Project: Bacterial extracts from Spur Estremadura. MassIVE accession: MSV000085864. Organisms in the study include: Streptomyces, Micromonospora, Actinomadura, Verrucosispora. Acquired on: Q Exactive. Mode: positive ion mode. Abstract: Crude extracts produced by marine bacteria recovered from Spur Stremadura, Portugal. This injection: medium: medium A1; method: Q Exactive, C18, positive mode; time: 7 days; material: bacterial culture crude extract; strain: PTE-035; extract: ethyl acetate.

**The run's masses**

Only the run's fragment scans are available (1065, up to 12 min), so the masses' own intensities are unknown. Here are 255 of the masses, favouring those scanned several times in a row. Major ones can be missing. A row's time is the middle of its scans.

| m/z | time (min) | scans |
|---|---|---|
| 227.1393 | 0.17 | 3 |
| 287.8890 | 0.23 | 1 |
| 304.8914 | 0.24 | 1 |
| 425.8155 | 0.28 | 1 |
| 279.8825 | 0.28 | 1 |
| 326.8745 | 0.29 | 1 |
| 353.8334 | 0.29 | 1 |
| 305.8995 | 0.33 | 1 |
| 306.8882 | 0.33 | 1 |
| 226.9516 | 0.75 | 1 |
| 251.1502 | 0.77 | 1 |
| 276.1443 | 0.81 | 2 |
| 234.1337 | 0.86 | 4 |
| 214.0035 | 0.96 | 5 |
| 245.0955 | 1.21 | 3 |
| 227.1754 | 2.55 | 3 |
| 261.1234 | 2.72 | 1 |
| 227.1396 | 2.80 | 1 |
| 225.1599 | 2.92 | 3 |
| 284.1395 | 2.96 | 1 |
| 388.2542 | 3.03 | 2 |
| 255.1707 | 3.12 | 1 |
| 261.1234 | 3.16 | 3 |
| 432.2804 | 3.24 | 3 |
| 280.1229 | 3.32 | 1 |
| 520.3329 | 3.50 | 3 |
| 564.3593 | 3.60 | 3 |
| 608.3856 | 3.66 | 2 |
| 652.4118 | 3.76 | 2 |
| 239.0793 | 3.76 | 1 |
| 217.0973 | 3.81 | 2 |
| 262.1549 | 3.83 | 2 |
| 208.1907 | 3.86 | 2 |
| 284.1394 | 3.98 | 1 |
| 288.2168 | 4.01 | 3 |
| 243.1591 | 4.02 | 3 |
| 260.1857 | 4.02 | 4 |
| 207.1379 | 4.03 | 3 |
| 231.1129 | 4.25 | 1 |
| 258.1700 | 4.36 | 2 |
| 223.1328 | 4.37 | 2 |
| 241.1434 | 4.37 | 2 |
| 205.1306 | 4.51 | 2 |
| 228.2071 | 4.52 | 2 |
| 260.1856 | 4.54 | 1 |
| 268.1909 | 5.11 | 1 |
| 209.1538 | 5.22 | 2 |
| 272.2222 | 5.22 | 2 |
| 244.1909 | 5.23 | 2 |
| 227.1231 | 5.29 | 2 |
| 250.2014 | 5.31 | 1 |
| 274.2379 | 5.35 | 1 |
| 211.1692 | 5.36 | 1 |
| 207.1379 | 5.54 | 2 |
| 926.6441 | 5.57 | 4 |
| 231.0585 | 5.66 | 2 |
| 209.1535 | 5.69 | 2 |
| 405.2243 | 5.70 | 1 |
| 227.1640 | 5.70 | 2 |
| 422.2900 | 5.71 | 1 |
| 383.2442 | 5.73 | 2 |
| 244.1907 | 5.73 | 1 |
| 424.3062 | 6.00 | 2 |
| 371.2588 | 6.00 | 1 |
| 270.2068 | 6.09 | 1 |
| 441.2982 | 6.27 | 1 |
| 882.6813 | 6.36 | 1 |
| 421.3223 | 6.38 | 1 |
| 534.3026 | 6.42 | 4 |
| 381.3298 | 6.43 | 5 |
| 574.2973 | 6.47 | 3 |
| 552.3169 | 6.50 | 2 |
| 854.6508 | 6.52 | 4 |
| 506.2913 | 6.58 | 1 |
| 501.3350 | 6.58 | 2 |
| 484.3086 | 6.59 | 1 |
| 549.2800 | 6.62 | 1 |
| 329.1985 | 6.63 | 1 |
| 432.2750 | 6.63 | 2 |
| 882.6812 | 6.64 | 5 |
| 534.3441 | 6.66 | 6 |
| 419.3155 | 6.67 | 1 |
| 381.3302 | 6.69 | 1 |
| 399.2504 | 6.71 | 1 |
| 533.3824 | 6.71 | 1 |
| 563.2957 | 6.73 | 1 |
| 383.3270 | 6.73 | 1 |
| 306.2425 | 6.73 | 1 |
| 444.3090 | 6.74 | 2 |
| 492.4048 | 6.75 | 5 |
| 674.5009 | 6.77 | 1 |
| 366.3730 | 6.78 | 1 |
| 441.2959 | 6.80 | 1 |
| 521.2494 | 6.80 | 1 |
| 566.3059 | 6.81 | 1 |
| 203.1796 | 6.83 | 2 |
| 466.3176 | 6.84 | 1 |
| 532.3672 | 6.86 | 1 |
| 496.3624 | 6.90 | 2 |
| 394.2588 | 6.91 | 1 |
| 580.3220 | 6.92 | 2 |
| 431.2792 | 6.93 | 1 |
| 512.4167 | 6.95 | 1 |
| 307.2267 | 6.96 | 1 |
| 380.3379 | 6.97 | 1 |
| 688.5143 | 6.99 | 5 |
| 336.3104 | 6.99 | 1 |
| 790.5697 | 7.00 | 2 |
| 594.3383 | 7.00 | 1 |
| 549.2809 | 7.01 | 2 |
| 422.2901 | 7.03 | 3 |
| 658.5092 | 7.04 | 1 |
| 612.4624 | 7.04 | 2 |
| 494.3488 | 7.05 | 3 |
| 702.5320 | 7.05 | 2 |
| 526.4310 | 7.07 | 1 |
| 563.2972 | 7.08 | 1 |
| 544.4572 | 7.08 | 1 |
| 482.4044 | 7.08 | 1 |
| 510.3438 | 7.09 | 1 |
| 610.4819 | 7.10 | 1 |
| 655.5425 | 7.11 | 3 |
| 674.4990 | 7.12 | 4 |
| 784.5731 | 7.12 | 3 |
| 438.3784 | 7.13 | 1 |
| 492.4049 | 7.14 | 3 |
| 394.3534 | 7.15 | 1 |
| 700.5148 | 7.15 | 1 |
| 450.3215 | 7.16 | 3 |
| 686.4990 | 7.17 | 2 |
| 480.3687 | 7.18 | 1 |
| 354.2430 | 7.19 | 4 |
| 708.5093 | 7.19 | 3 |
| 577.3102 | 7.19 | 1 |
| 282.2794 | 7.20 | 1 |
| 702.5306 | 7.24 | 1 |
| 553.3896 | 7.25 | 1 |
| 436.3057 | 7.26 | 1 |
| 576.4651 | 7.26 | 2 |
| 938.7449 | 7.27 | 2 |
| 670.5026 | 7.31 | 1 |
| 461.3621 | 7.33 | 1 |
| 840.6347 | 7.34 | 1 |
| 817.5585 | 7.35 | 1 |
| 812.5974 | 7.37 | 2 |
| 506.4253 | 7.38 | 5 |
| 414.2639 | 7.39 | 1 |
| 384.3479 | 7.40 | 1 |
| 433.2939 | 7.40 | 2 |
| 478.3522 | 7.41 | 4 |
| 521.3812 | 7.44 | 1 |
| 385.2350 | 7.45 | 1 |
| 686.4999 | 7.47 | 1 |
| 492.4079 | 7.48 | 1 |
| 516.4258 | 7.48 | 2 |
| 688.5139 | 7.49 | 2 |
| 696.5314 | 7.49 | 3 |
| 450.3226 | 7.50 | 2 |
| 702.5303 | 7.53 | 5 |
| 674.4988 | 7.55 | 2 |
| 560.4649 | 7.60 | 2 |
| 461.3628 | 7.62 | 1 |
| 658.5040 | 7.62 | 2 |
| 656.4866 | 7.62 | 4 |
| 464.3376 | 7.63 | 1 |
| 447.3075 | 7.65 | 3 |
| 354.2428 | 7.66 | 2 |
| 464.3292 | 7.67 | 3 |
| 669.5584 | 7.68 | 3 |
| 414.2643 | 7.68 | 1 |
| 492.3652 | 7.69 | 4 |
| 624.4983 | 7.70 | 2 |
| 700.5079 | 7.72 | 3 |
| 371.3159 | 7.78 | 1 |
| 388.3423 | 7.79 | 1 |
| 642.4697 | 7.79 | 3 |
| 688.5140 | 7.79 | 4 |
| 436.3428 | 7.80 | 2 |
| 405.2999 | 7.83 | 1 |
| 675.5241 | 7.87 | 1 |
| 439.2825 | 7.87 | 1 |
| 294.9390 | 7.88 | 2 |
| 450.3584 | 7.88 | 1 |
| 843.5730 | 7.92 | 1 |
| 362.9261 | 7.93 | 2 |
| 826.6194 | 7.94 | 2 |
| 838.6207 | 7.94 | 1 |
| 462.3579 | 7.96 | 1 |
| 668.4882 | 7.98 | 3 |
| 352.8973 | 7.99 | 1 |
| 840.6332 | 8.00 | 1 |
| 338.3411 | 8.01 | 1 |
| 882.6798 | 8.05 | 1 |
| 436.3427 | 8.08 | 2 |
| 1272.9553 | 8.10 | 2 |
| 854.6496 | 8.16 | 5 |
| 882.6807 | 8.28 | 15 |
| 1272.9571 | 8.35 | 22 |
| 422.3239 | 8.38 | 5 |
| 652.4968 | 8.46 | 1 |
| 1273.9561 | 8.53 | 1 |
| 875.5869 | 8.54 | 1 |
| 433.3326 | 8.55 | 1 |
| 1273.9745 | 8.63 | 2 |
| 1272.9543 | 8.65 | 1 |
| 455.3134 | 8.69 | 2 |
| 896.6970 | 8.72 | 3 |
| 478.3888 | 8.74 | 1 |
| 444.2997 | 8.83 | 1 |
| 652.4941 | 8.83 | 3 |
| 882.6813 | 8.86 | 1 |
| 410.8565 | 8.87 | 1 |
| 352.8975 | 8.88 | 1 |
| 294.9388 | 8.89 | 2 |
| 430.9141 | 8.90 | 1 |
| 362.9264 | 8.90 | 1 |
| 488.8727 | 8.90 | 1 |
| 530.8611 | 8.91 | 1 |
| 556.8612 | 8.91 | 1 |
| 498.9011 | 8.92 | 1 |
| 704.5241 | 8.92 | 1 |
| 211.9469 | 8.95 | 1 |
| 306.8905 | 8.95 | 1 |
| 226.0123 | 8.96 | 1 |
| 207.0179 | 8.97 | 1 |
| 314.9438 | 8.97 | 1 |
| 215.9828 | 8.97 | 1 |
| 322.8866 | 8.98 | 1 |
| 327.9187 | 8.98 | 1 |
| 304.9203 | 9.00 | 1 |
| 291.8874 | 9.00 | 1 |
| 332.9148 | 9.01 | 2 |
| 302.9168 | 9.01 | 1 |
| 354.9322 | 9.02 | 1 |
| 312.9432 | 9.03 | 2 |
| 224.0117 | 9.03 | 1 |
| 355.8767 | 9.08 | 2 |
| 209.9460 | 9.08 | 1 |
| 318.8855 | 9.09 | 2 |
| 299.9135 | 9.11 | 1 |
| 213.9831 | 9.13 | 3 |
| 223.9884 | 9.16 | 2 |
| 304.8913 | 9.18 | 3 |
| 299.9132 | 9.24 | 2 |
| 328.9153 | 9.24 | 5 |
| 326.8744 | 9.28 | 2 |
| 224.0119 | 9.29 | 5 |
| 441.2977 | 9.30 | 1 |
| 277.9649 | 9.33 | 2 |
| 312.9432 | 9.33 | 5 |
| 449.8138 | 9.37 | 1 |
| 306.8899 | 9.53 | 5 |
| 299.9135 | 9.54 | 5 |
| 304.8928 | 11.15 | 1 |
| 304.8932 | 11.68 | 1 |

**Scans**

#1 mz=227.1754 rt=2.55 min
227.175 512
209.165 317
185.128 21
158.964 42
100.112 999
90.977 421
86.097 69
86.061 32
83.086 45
Mass differences fit H2O to 209.165. Tentatively 1,8-diazacyclotetradecane-2,7-dione, O=C1CCCCC(=O)NCCCCCCN1 (C12H22N2O2, [M+H]+).
Candidates for C12H22N2O2 [M+H]+, with the chance of each: 1,8-diazacyclotetradecane-2,7-dione, O=C1CCCCC(=O)NCCCCCCN1 0.65; other 0.35

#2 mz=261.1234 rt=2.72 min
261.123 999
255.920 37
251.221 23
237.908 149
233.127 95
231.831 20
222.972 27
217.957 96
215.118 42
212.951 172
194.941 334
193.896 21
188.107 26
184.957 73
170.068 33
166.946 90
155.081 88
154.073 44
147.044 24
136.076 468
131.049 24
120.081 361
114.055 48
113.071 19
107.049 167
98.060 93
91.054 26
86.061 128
Tentatively cyclo(tyrosyl-prolyl), O=C1NC(Cc2ccc(O)cc2)C(=O)N2CCCC12 or a related isomer (C14H16N2O3, [M+H]+).

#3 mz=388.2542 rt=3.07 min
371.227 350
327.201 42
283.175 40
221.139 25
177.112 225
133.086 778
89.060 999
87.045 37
Best structure, with high confidence: Octaethylene glycol, OCCOCCOCCOCCOCCOCCOCCOCCO (C16H34O9, [M+NH4]+).
Candidates for C16H34O9 [M+NH4]+, with the chance of each: Octaethylene glycol, OCCOCCOCCOCCOCCOCCOCCOCCO 0.91; other 0.09

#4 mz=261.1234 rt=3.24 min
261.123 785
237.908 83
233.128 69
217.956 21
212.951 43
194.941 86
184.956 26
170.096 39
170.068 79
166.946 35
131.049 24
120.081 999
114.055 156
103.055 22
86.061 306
C14H16N2O3, [M+H]+: cyclo(Phe-4-Hyp) or an isomer (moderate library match). C1(=O)C(Cc2ccccc2)NC(=O)C2CC(O)CN12 Could also be cyclo(-L-Phe-D-6-Hyp) (O=C1C(Cc2ccccc2)NC(=O)C2(O)CCCN12).

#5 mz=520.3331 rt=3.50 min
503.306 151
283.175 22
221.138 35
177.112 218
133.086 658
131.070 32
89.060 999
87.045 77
Level 2: undecaethylene glycol | C22H46O12 | [M+NH4]+ | OCCOCCOCCOCCOCCOCCOCCOCCOCCOCCOCCO

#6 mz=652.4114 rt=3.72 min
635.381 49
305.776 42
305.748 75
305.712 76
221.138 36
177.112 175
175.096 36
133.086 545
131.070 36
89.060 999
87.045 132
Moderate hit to HO-PEG14-OH, OCCOCCOCCOCCOCCOCCOCCOCCOCCOCCOCCOCCOCCOCCO; C28H58O15 as [M+NH4]+. The formula is firmer than the structure.

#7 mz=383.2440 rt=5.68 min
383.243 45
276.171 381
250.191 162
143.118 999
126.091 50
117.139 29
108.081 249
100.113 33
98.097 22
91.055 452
[M+H]+ of C22H30N4O2, probably 1-benzyl-3-[6-(benzylcarbamoylamino)hexyl]urea, O=C(NCCCCCCNC(=O)NCc1ccccc1)NCc1ccccc1. Likely class: Benzene and substituted derivatives.
Candidates for C22H30N4O2 [M+H]+, with the chance of each: 1-benzyl-3-[6-(benzylcarbamoylamino)hexyl]urea, O=C(NCCCCCCNC(=O)NCc1ccccc1)NCc1ccccc1 0.74; other 0.26

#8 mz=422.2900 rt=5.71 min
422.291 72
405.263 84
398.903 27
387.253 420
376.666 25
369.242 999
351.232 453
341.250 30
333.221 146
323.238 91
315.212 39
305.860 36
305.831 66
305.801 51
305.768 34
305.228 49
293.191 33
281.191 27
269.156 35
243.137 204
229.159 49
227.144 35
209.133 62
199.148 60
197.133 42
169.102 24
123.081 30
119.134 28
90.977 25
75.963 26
Mass differences fit H2O + NH3 to 387.253. Tentatively 3a-7,12-diketo-cholanic-acid, CC(CCC(=O)O)C1CCC2C3C(=O)CC4CC(O)CCC4(C)C3CC(=O)C12C or a related isomer (C24H36O5, [M+NH4]+).
Candidates for C24H36O5 [M+NH4]+, with the chance of each: 3a-7,12-diketo-cholanic-acid, CC(CCC(=O)O)C1CCC2C3C(=O)CC4CC(O)CCC4(C)C3CC(=O)C12C 0.45; other 0.55

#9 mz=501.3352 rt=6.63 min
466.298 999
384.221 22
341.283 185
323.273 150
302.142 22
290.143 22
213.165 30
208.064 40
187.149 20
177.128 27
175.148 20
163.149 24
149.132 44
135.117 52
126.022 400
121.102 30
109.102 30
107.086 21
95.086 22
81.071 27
[M+NH4]+ of C26H45NO5S: Taurolithocholic acid, CC(CCC(=O)NCCS(=O)(=O)O)C1CCC2C3CCC4CC(O)CCC4(C)C3CCC12C, or an isomer much like it.
Candidates for C26H45NO5S [M+NH4]+, with the chance of each: Taurolithocholic acid, CC(CCC(=O)NCCS(=O)(=O)O)C1CCC2C3CCC4CC(O)CCC4(C)C3CCC12C 0.42; CC(CCC(=O)NCCS(=O)(=O)O)C1CCC2C3CCC4CC(O)CCC4(C)C3CC(C)C12 0.03; other 0.55

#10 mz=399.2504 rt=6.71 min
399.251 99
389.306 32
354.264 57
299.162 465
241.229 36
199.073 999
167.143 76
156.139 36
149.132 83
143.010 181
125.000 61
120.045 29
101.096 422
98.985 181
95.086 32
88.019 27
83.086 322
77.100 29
Tentative: Tri(butoxyethyl)phosphate (C18H39O7P, [M+H]+), C(COP(=O)(OCCOCCCC)OCCOCCCC)OCCCC, or a close isomer.

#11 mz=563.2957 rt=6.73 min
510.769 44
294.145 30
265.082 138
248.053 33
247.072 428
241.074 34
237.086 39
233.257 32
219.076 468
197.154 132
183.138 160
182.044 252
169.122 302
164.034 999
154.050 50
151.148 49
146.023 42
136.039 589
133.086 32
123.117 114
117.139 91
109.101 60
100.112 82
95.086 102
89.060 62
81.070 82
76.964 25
Tentatively CCC(C)CCCC1C(=O)OC(C)C(NC(=O)c2cccc(NC=O)c2O)C(=O)OC(C)C1OC(=O)CC(C)C or a related isomer (C29H42N2O9, [M+H]+).

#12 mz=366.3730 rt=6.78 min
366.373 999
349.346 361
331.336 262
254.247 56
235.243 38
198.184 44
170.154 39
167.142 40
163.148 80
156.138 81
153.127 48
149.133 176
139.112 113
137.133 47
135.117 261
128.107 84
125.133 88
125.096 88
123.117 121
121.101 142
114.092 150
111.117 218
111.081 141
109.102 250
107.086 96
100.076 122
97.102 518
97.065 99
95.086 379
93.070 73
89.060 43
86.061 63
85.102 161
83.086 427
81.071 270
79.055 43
Mass differences fit NH3 to 349.346, H2O + NH3 to 331.336. A weak lead: FA 24:1 amide, C24H47NO, [M+H]+.

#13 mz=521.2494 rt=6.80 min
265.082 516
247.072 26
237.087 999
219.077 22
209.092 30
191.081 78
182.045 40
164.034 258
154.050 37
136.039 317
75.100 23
[M+H]+, C26H36N2O9, CCCCC1C(=O)OC(C)C(NC(=O)c2cccc(NC=O)c2O)C(=O)OC(C)C1OC(=O)CC(C)C, Antimycin A3 [level 2]

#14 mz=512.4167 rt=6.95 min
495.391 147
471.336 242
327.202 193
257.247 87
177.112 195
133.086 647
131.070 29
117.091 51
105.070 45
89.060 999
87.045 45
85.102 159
Mass differences fit NH3 to 495.391. Tentatively Dodecylheptaglycol, CCCCCCCCCCCCOCCOCCOCCOCCOCCOCCOCCO or a related isomer (C26H54O8, [M+NH4]+).

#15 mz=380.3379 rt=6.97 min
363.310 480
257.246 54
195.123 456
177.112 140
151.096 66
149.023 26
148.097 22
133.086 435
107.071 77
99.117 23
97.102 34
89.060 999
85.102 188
Mass differences fit NH3 to 363.310. [M+NH4]+ of C20H42O5; probably 3,6,9,12-Tetraoxatetracosan-1-ol, CCCCCCCCCCCCOCCOCCOCCOCCO or a near isomer.

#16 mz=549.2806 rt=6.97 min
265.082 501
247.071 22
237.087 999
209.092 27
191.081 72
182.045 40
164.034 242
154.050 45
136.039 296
C28H40N2O9, seen as [M+H]+. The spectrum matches Antimycin A, N(C(=O)c1cccc(NC=O)c1O)C1C(=O)OC(C)C(OC(=O)CC(C)C)C(CCCCCC)C(=O)OC1C (MSI level 2).

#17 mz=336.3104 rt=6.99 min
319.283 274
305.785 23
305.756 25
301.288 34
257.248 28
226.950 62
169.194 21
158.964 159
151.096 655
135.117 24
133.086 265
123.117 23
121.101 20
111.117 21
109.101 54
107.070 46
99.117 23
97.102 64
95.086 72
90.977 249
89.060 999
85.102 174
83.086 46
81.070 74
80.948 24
Mass differences fit NH3 to 319.283. Tentatively Triethylene Glycol Monododecyl Ether, CCCCCCCCCCCCOCCOCCOCCO or a related isomer (C18H38O4, [M+NH4]+).

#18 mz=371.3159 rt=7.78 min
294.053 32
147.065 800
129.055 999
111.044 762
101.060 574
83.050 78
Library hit: Di(2-ethylhexyl) adipate; C22H42O4; [M+H]+; CCCCC(CC)COC(=O)CCCCC(=O)OCC(CC)CCCC.

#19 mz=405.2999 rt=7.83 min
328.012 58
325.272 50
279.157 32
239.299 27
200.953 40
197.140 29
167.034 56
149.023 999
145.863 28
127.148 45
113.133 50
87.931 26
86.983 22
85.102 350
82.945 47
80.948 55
Tentatively 2-O-(6-methylheptyl) 1-O-nonyl benzene-1,2-dicarboxylate, CCCCCCCCCOC(=O)c1ccccc1C(=O)OCCCCCC(C)C or a related isomer (C25H40O4, [M+H]+).

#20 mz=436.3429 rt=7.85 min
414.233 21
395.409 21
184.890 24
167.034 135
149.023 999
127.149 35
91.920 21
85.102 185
[M+NH4]+ of C26H42O4; probably Diisononyl phthalate, CC(C)CCCCCCOC(=O)c1ccccc1C(=O)OCCCCCCC(C)C or a near isomer. Likely class: Benzene and substituted derivatives.

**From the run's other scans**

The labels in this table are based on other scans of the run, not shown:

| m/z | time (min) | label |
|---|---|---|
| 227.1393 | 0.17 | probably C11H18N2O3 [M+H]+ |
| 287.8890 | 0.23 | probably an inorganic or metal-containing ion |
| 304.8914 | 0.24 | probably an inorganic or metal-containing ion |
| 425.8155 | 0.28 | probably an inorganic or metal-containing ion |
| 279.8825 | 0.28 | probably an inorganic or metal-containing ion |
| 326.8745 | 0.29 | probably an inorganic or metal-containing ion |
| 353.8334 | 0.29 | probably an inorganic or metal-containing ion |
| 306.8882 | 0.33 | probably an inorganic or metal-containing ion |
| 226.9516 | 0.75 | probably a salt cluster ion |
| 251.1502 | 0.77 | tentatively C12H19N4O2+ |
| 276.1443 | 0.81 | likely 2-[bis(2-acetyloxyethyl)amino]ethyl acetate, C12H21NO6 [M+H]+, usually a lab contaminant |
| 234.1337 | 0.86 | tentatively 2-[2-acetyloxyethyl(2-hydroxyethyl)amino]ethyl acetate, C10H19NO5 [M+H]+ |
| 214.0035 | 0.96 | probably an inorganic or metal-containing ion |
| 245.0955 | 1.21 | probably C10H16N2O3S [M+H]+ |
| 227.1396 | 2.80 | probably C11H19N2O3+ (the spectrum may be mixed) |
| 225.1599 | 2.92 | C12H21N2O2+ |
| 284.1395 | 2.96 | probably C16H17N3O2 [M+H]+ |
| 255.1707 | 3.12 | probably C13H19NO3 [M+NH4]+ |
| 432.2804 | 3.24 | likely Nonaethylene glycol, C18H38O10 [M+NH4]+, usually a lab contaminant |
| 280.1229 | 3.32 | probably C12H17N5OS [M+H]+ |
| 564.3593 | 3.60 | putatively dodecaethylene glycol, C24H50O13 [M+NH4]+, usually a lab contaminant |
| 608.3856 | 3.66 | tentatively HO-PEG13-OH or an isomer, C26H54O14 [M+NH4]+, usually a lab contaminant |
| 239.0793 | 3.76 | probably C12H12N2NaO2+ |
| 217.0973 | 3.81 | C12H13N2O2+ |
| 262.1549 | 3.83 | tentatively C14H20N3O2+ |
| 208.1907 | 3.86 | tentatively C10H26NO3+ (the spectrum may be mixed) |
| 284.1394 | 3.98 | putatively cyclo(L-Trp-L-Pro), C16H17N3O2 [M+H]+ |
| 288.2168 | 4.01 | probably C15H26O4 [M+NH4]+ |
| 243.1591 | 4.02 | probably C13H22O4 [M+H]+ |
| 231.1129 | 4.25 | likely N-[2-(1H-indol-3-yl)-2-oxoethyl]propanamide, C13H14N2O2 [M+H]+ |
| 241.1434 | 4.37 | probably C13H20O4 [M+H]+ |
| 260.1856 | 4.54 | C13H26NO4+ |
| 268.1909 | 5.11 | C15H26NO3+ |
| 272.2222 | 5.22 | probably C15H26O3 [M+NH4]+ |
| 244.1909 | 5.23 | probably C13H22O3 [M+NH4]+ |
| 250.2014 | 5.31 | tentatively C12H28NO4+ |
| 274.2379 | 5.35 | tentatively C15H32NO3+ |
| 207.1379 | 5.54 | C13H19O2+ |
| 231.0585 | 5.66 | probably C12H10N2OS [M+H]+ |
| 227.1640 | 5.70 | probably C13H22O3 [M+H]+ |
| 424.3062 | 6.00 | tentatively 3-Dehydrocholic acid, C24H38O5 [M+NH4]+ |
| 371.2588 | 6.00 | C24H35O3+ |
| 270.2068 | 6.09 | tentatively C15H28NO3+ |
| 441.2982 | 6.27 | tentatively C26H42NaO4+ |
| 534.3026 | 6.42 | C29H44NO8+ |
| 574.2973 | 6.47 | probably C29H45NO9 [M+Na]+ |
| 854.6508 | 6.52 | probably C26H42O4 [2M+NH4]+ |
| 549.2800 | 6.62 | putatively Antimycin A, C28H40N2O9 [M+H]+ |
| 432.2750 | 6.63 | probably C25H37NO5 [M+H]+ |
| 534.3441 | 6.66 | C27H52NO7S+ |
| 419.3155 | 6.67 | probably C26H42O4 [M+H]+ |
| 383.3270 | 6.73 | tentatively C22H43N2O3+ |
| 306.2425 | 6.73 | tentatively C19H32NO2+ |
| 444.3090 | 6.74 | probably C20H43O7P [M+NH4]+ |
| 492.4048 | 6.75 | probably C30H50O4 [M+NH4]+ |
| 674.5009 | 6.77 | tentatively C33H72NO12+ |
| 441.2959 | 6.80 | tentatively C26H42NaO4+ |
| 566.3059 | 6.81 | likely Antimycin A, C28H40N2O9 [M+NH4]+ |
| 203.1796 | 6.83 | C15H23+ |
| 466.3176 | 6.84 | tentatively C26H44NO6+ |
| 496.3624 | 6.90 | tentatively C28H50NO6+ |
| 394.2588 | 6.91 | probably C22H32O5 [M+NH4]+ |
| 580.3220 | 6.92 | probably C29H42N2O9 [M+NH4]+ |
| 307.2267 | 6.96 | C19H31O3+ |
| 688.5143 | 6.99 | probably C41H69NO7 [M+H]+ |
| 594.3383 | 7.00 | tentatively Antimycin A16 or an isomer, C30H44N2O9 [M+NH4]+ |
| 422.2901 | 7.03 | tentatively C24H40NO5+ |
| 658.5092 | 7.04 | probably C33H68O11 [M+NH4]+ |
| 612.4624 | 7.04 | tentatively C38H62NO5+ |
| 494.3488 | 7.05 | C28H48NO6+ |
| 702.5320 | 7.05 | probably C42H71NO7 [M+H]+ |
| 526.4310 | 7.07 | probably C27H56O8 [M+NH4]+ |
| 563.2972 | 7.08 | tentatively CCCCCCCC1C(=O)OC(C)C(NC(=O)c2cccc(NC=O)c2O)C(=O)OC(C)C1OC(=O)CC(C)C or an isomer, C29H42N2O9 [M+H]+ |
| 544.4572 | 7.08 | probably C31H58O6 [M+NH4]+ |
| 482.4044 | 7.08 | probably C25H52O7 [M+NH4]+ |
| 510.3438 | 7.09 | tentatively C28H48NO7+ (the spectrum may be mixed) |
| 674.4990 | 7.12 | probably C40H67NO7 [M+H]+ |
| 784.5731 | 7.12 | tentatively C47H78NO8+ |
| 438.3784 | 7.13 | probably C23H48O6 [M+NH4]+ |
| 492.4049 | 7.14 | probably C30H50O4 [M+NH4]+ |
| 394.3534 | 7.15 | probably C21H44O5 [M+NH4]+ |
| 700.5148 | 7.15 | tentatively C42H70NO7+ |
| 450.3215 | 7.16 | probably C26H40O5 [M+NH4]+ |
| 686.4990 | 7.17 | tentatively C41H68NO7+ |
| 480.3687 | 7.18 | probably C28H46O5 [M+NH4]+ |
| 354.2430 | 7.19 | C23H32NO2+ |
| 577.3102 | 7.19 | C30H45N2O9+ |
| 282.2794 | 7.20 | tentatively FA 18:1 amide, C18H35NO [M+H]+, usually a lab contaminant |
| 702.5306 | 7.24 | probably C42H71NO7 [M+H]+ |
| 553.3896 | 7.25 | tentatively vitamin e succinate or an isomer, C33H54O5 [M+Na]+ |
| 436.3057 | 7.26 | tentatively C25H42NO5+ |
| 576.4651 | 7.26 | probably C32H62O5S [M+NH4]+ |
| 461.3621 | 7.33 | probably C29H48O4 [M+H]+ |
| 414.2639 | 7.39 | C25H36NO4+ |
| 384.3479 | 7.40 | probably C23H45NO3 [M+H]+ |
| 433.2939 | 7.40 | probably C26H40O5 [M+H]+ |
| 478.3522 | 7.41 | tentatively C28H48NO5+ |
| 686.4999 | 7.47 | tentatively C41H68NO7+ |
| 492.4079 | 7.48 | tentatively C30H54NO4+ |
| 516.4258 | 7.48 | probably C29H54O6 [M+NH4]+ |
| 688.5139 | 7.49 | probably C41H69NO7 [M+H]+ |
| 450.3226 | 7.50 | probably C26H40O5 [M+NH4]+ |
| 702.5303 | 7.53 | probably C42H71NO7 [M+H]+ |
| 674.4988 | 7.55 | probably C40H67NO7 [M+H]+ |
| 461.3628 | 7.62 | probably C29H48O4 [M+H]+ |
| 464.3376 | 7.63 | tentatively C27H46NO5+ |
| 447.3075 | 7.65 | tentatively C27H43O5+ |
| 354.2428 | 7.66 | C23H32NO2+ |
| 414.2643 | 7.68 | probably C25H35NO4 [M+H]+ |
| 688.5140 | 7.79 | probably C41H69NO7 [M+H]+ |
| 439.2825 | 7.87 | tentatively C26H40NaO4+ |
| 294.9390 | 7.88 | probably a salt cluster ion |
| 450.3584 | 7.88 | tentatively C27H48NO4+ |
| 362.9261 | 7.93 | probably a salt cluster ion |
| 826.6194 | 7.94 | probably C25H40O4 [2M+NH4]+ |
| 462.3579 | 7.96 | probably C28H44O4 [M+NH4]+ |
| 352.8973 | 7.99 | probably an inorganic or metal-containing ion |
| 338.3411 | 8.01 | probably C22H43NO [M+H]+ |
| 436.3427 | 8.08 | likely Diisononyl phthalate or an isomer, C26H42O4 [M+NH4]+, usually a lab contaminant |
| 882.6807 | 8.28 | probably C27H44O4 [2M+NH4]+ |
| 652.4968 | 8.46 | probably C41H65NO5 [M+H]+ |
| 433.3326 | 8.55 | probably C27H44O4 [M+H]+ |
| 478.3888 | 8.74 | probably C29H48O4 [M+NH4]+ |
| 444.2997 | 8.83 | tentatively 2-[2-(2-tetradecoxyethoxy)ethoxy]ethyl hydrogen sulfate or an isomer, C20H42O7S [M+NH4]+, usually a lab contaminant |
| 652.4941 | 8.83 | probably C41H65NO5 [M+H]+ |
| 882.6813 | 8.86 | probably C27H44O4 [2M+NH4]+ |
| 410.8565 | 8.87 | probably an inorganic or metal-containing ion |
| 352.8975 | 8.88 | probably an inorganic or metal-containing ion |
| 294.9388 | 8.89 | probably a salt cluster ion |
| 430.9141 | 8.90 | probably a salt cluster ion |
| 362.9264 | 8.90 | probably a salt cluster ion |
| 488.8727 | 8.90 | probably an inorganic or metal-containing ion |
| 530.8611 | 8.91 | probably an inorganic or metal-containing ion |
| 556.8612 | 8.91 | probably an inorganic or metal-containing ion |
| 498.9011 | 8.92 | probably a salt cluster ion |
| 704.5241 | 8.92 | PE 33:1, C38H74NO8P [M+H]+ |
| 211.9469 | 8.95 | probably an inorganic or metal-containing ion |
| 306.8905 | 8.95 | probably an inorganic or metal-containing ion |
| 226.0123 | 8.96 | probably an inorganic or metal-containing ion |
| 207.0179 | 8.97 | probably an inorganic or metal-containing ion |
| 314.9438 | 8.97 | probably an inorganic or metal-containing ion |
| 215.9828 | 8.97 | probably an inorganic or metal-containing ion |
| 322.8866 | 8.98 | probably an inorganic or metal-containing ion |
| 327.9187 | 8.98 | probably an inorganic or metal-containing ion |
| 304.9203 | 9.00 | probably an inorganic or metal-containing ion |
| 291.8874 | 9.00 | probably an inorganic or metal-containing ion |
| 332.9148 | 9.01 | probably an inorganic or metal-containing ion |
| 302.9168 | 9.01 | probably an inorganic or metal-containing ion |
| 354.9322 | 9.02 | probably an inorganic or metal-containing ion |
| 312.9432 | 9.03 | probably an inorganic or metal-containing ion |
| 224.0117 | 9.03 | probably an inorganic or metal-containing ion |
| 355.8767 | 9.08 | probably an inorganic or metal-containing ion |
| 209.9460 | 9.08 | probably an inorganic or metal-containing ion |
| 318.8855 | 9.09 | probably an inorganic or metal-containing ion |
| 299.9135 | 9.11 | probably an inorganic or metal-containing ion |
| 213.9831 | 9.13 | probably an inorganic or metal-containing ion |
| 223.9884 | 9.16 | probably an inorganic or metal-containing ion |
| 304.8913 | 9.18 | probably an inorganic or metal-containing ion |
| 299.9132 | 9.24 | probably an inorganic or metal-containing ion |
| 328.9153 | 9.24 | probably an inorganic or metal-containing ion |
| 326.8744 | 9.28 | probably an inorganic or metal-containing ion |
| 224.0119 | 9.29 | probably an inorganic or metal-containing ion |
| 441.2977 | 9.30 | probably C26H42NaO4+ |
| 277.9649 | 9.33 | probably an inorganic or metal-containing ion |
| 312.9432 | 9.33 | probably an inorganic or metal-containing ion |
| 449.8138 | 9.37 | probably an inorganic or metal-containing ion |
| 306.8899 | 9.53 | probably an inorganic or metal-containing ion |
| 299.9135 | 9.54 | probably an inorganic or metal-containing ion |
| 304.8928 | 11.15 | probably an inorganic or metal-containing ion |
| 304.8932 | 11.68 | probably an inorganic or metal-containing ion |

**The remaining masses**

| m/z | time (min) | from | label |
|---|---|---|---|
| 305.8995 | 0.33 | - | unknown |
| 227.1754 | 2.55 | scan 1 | tentatively 1,8-diazacyclotetradecane-2,7-dione, C12H22N2O2 [M+H]+, usually a lab contaminant |
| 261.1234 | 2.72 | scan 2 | tentatively cyclo(tyrosyl-prolyl) or an isomer, C14H16N2O3 [M+H]+ |
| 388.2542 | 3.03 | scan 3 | Octaethylene glycol, C16H34O9 [M+NH4]+, usually a lab contaminant |
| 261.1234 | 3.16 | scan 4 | tentatively cyclo(Phe-4-Hyp) or an isomer, C14H16N2O3 [M+H]+ |
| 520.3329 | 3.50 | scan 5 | putatively undecaethylene glycol, C22H46O12 [M+NH4]+, usually a lab contaminant |
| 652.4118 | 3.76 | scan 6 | tentatively HO-PEG14-OH or an isomer, C28H58O15 [M+NH4]+, usually a lab contaminant |
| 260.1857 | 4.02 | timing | probably [M+NH4]+ of the molecule that gives 243.1591 (C13H22O4) |
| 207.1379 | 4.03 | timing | probably [M+H-2H2O]+ of the molecule that gives 243.1591 (C13H22O4) |
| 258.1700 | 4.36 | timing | probably [M+NH4]+ of the molecule that gives 241.1434 (C13H20O4) |
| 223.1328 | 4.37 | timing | probably [M+H-H2O]+ of the molecule that gives 241.1434 (C13H20O4) |
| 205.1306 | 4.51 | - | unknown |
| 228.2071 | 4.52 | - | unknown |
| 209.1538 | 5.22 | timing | probably [M+H-H2O]+ of the molecule that gives 244.1909 (C13H22O3) |
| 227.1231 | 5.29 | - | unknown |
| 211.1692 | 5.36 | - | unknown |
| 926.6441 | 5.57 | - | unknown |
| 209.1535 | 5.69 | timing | probably [M+H-H2O]+ of the molecule that gives 227.1640 (C13H22O3) |
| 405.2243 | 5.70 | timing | probably [M+Na]+ of the molecule that gives 383.2442 (C22H30N4O2), usually a lab contaminant |
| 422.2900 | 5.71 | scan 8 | tentatively 3a-7,12-diketo-cholanic-acid or an isomer, C24H36O5 [M+NH4]+ |
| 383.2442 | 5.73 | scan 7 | likely 1-benzyl-3-[6-(benzylcarbamoylamino)hexyl]urea, C22H30N4O2 [M+H]+, usually a lab contaminant |
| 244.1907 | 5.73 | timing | probably [M+NH4]+ of the molecule that gives 227.1640 (C13H22O3) |
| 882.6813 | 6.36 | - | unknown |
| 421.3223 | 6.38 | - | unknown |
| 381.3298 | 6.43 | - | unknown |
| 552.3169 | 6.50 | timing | probably [M+H]+ of the molecule that gives 574.2973 (C29H45NO9) |
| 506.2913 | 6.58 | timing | probably [M+Na]+ of the molecule that gives 501.3350 (Taurolithocholic acid or an isomer) |
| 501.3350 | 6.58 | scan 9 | Taurolithocholic acid or an isomer, C26H45NO5S [M+NH4]+ |
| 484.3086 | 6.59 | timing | probably [M+H]+ of the molecule that gives 501.3350 (Taurolithocholic acid or an isomer) |
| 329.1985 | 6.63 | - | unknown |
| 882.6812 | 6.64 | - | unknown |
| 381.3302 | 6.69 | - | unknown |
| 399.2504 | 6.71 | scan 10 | tentatively Tri(butoxyethyl)phosphate or an isomer, C18H39O7P [M+H]+, usually a lab contaminant |
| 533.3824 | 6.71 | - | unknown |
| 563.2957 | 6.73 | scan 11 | tentatively CCC(C)CCCC1C(=O)OC(C)C(NC(=O)c2cccc(NC=O)c2O)C(=O)OC(C)C1OC(=O)CC(C)C or an isomer, C29H42N2O9 [M+H]+ |
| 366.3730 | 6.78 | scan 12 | tentatively FA 24:1 amide, C24H47NO [M+H]+, usually a lab contaminant |
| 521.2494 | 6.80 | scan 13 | putatively Antimycin A3, C26H36N2O9 [M+H]+ |
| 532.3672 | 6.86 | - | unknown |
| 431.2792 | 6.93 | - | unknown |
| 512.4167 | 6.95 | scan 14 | tentatively Dodecylheptaglycol or an isomer, C26H54O8 [M+NH4]+, usually a lab contaminant |
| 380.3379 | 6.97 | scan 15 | likely 3,6,9,12-Tetraoxatetracosan-1-ol or an isomer, C20H42O5 [M+NH4]+, usually a lab contaminant |
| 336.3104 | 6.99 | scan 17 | tentatively Triethylene Glycol Monododecyl Ether or an isomer, C18H38O4 [M+NH4]+, usually a lab contaminant |
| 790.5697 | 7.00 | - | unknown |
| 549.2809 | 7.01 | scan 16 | putatively Antimycin A, C28H40N2O9 [M+H]+ |
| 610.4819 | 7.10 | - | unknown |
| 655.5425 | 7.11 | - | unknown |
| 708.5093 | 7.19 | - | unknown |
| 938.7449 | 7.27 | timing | probably [2M+NH4]+ of the molecule that gives 461.3621 (C29H48O4) |
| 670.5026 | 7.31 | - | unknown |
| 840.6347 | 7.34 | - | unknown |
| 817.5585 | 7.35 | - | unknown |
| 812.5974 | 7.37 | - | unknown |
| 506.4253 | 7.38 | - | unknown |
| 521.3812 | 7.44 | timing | probably [M+Na]+ of the molecule that gives 516.4258 (C29H54O6) |
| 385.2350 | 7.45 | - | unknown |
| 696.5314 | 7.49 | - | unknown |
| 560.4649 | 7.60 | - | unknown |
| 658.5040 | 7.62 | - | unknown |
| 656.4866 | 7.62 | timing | probably [M+H-H2O]+ of the molecule that gives 674.4988 (C40H67NO7) |
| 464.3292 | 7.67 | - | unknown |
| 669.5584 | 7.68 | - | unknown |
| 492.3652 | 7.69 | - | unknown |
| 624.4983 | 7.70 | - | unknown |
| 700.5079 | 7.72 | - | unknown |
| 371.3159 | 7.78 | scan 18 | putatively Di(2-ethylhexyl) adipate, C22H42O4 [M+H]+, usually a lab contaminant |
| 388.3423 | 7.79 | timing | probably [M+NH4]+ of the molecule that gives 371.3159 (putatively Di(2-ethylhexyl) adipate), usually a lab contaminant |
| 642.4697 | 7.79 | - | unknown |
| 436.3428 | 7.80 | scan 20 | likely Diisononyl phthalate or an isomer, C26H42O4 [M+NH4]+, usually a lab contaminant |
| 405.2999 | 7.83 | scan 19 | tentatively 2-O-(6-methylheptyl) 1-O-nonyl benzene-1,2-dicarboxylate or an isomer, C25H40O4 [M+H]+, usually a lab contaminant |
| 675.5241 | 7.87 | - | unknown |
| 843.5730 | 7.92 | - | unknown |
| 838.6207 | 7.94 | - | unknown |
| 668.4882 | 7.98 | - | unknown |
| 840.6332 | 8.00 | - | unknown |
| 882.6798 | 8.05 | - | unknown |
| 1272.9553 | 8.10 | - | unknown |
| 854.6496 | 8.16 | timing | probably [2M+NH4]+ of the molecule that gives 436.3427 (likely Diisononyl phthalate or an isomer), usually a lab contaminant |
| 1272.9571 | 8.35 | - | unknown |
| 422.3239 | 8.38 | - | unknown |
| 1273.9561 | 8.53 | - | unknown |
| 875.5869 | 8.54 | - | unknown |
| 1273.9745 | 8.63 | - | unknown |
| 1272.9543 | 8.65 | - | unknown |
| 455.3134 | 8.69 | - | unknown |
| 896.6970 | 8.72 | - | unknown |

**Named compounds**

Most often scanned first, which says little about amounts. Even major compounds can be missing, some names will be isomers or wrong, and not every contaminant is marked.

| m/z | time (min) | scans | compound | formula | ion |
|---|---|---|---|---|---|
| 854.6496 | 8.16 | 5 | likely Diisononyl phthalate or an isomer, usually a lab contaminant | C26H42O4 | probably [2M+NH4]+ |
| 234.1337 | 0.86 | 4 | tentatively 2-[2-acetyloxyethyl(2-hydroxyethyl)amino]ethyl acetate | C10H19NO5 | [M+H]+ |
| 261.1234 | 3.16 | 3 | tentatively cyclo(Phe-4-Hyp) or an isomer | C14H16N2O3 | [M+H]+ |
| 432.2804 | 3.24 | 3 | likely Nonaethylene glycol, usually a lab contaminant | C18H38O10 | [M+NH4]+ |
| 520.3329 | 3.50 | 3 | putatively undecaethylene glycol, usually a lab contaminant | C22H46O12 | [M+NH4]+ |
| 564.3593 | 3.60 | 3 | putatively dodecaethylene glycol, usually a lab contaminant | C24H50O13 | [M+NH4]+ |
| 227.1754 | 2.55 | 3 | tentatively 1,8-diazacyclotetradecane-2,7-dione, usually a lab contaminant | C12H22N2O2 | [M+H]+ |
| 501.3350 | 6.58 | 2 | Taurolithocholic acid or an isomer | C26H45NO5S | [M+NH4]+ |
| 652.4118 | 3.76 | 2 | tentatively HO-PEG14-OH or an isomer, usually a lab contaminant | C28H58O15 | [M+NH4]+ |
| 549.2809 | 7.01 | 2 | putatively Antimycin A | C28H40N2O9 | [M+H]+ |
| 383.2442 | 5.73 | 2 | likely 1-benzyl-3-[6-(benzylcarbamoylamino)hexyl]urea, usually a lab contaminant | C22H30N4O2 | [M+H]+ |
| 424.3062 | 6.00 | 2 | tentatively 3-Dehydrocholic acid | C24H38O5 | [M+NH4]+ |
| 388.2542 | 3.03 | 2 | Octaethylene glycol, usually a lab contaminant | C16H34O9 | [M+NH4]+ |
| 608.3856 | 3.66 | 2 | tentatively HO-PEG13-OH or an isomer, usually a lab contaminant | C26H54O14 | [M+NH4]+ |
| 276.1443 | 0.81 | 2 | likely 2-[bis(2-acetyloxyethyl)amino]ethyl acetate, usually a lab contaminant | C12H21NO6 | [M+H]+ |
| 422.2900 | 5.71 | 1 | tentatively 3a-7,12-diketo-cholanic-acid or an isomer | C24H36O5 | [M+NH4]+ |
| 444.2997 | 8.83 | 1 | tentatively 2-[2-(2-tetradecoxyethoxy)ethoxy]ethyl hydrogen sulfate or an isomer, usually a lab contaminant | C20H42O7S | [M+NH4]+ |
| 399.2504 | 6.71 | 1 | tentatively Tri(butoxyethyl)phosphate or an isomer, usually a lab contaminant | C18H39O7P | [M+H]+ |
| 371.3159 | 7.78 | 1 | putatively Di(2-ethylhexyl) adipate, usually a lab contaminant | C22H42O4 | [M+H]+ |
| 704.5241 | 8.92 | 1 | PE 33:1 | C38H74NO8P | [M+H]+ |
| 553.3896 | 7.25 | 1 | tentatively vitamin e succinate or an isomer | C33H54O5 | [M+Na]+ |
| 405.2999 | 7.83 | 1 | tentatively 2-O-(6-methylheptyl) 1-O-nonyl benzene-1,2-dicarboxylate or an isomer, usually a lab contaminant | C25H40O4 | [M+H]+ |
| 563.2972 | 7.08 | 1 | tentatively CCCCCCCC1C(=O)OC(C)C(NC(=O)c2cccc(NC=O)c2O)C(=O)OC(C)C1OC(=O)CC(C)C or an isomer | C29H42N2O9 | [M+H]+ |
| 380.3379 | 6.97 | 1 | likely 3,6,9,12-Tetraoxatetracosan-1-ol or an isomer, usually a lab contaminant | C20H42O5 | [M+NH4]+ |
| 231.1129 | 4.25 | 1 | likely N-[2-(1H-indol-3-yl)-2-oxoethyl]propanamide | C13H14N2O2 | [M+H]+ |
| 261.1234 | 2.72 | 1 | tentatively cyclo(tyrosyl-prolyl) or an isomer | C14H16N2O3 | [M+H]+ |
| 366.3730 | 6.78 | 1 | tentatively FA 24:1 amide, usually a lab contaminant | C24H47NO | [M+H]+ |
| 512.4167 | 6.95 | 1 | tentatively Dodecylheptaglycol or an isomer, usually a lab contaminant | C26H54O8 | [M+NH4]+ |
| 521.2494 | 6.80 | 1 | putatively Antimycin A3 | C26H36N2O9 | [M+H]+ |
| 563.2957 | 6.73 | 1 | tentatively CCC(C)CCCC1C(=O)OC(C)C(NC(=O)c2cccc(NC=O)c2O)C(=O)OC(C)C1OC(=O)CC(C)C or an isomer | C29H42N2O9 | [M+H]+ |
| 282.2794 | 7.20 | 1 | tentatively FA 18:1 amide, usually a lab contaminant | C18H35NO | [M+H]+ |
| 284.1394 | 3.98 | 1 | putatively cyclo(L-Trp-L-Pro) | C16H17N3O2 | [M+H]+ |
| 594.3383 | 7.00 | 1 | tentatively Antimycin A16 or an isomer | C30H44N2O9 | [M+NH4]+ |
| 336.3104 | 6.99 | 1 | tentatively Triethylene Glycol Monododecyl Ether or an isomer, usually a lab contaminant | C18H38O4 | [M+NH4]+ |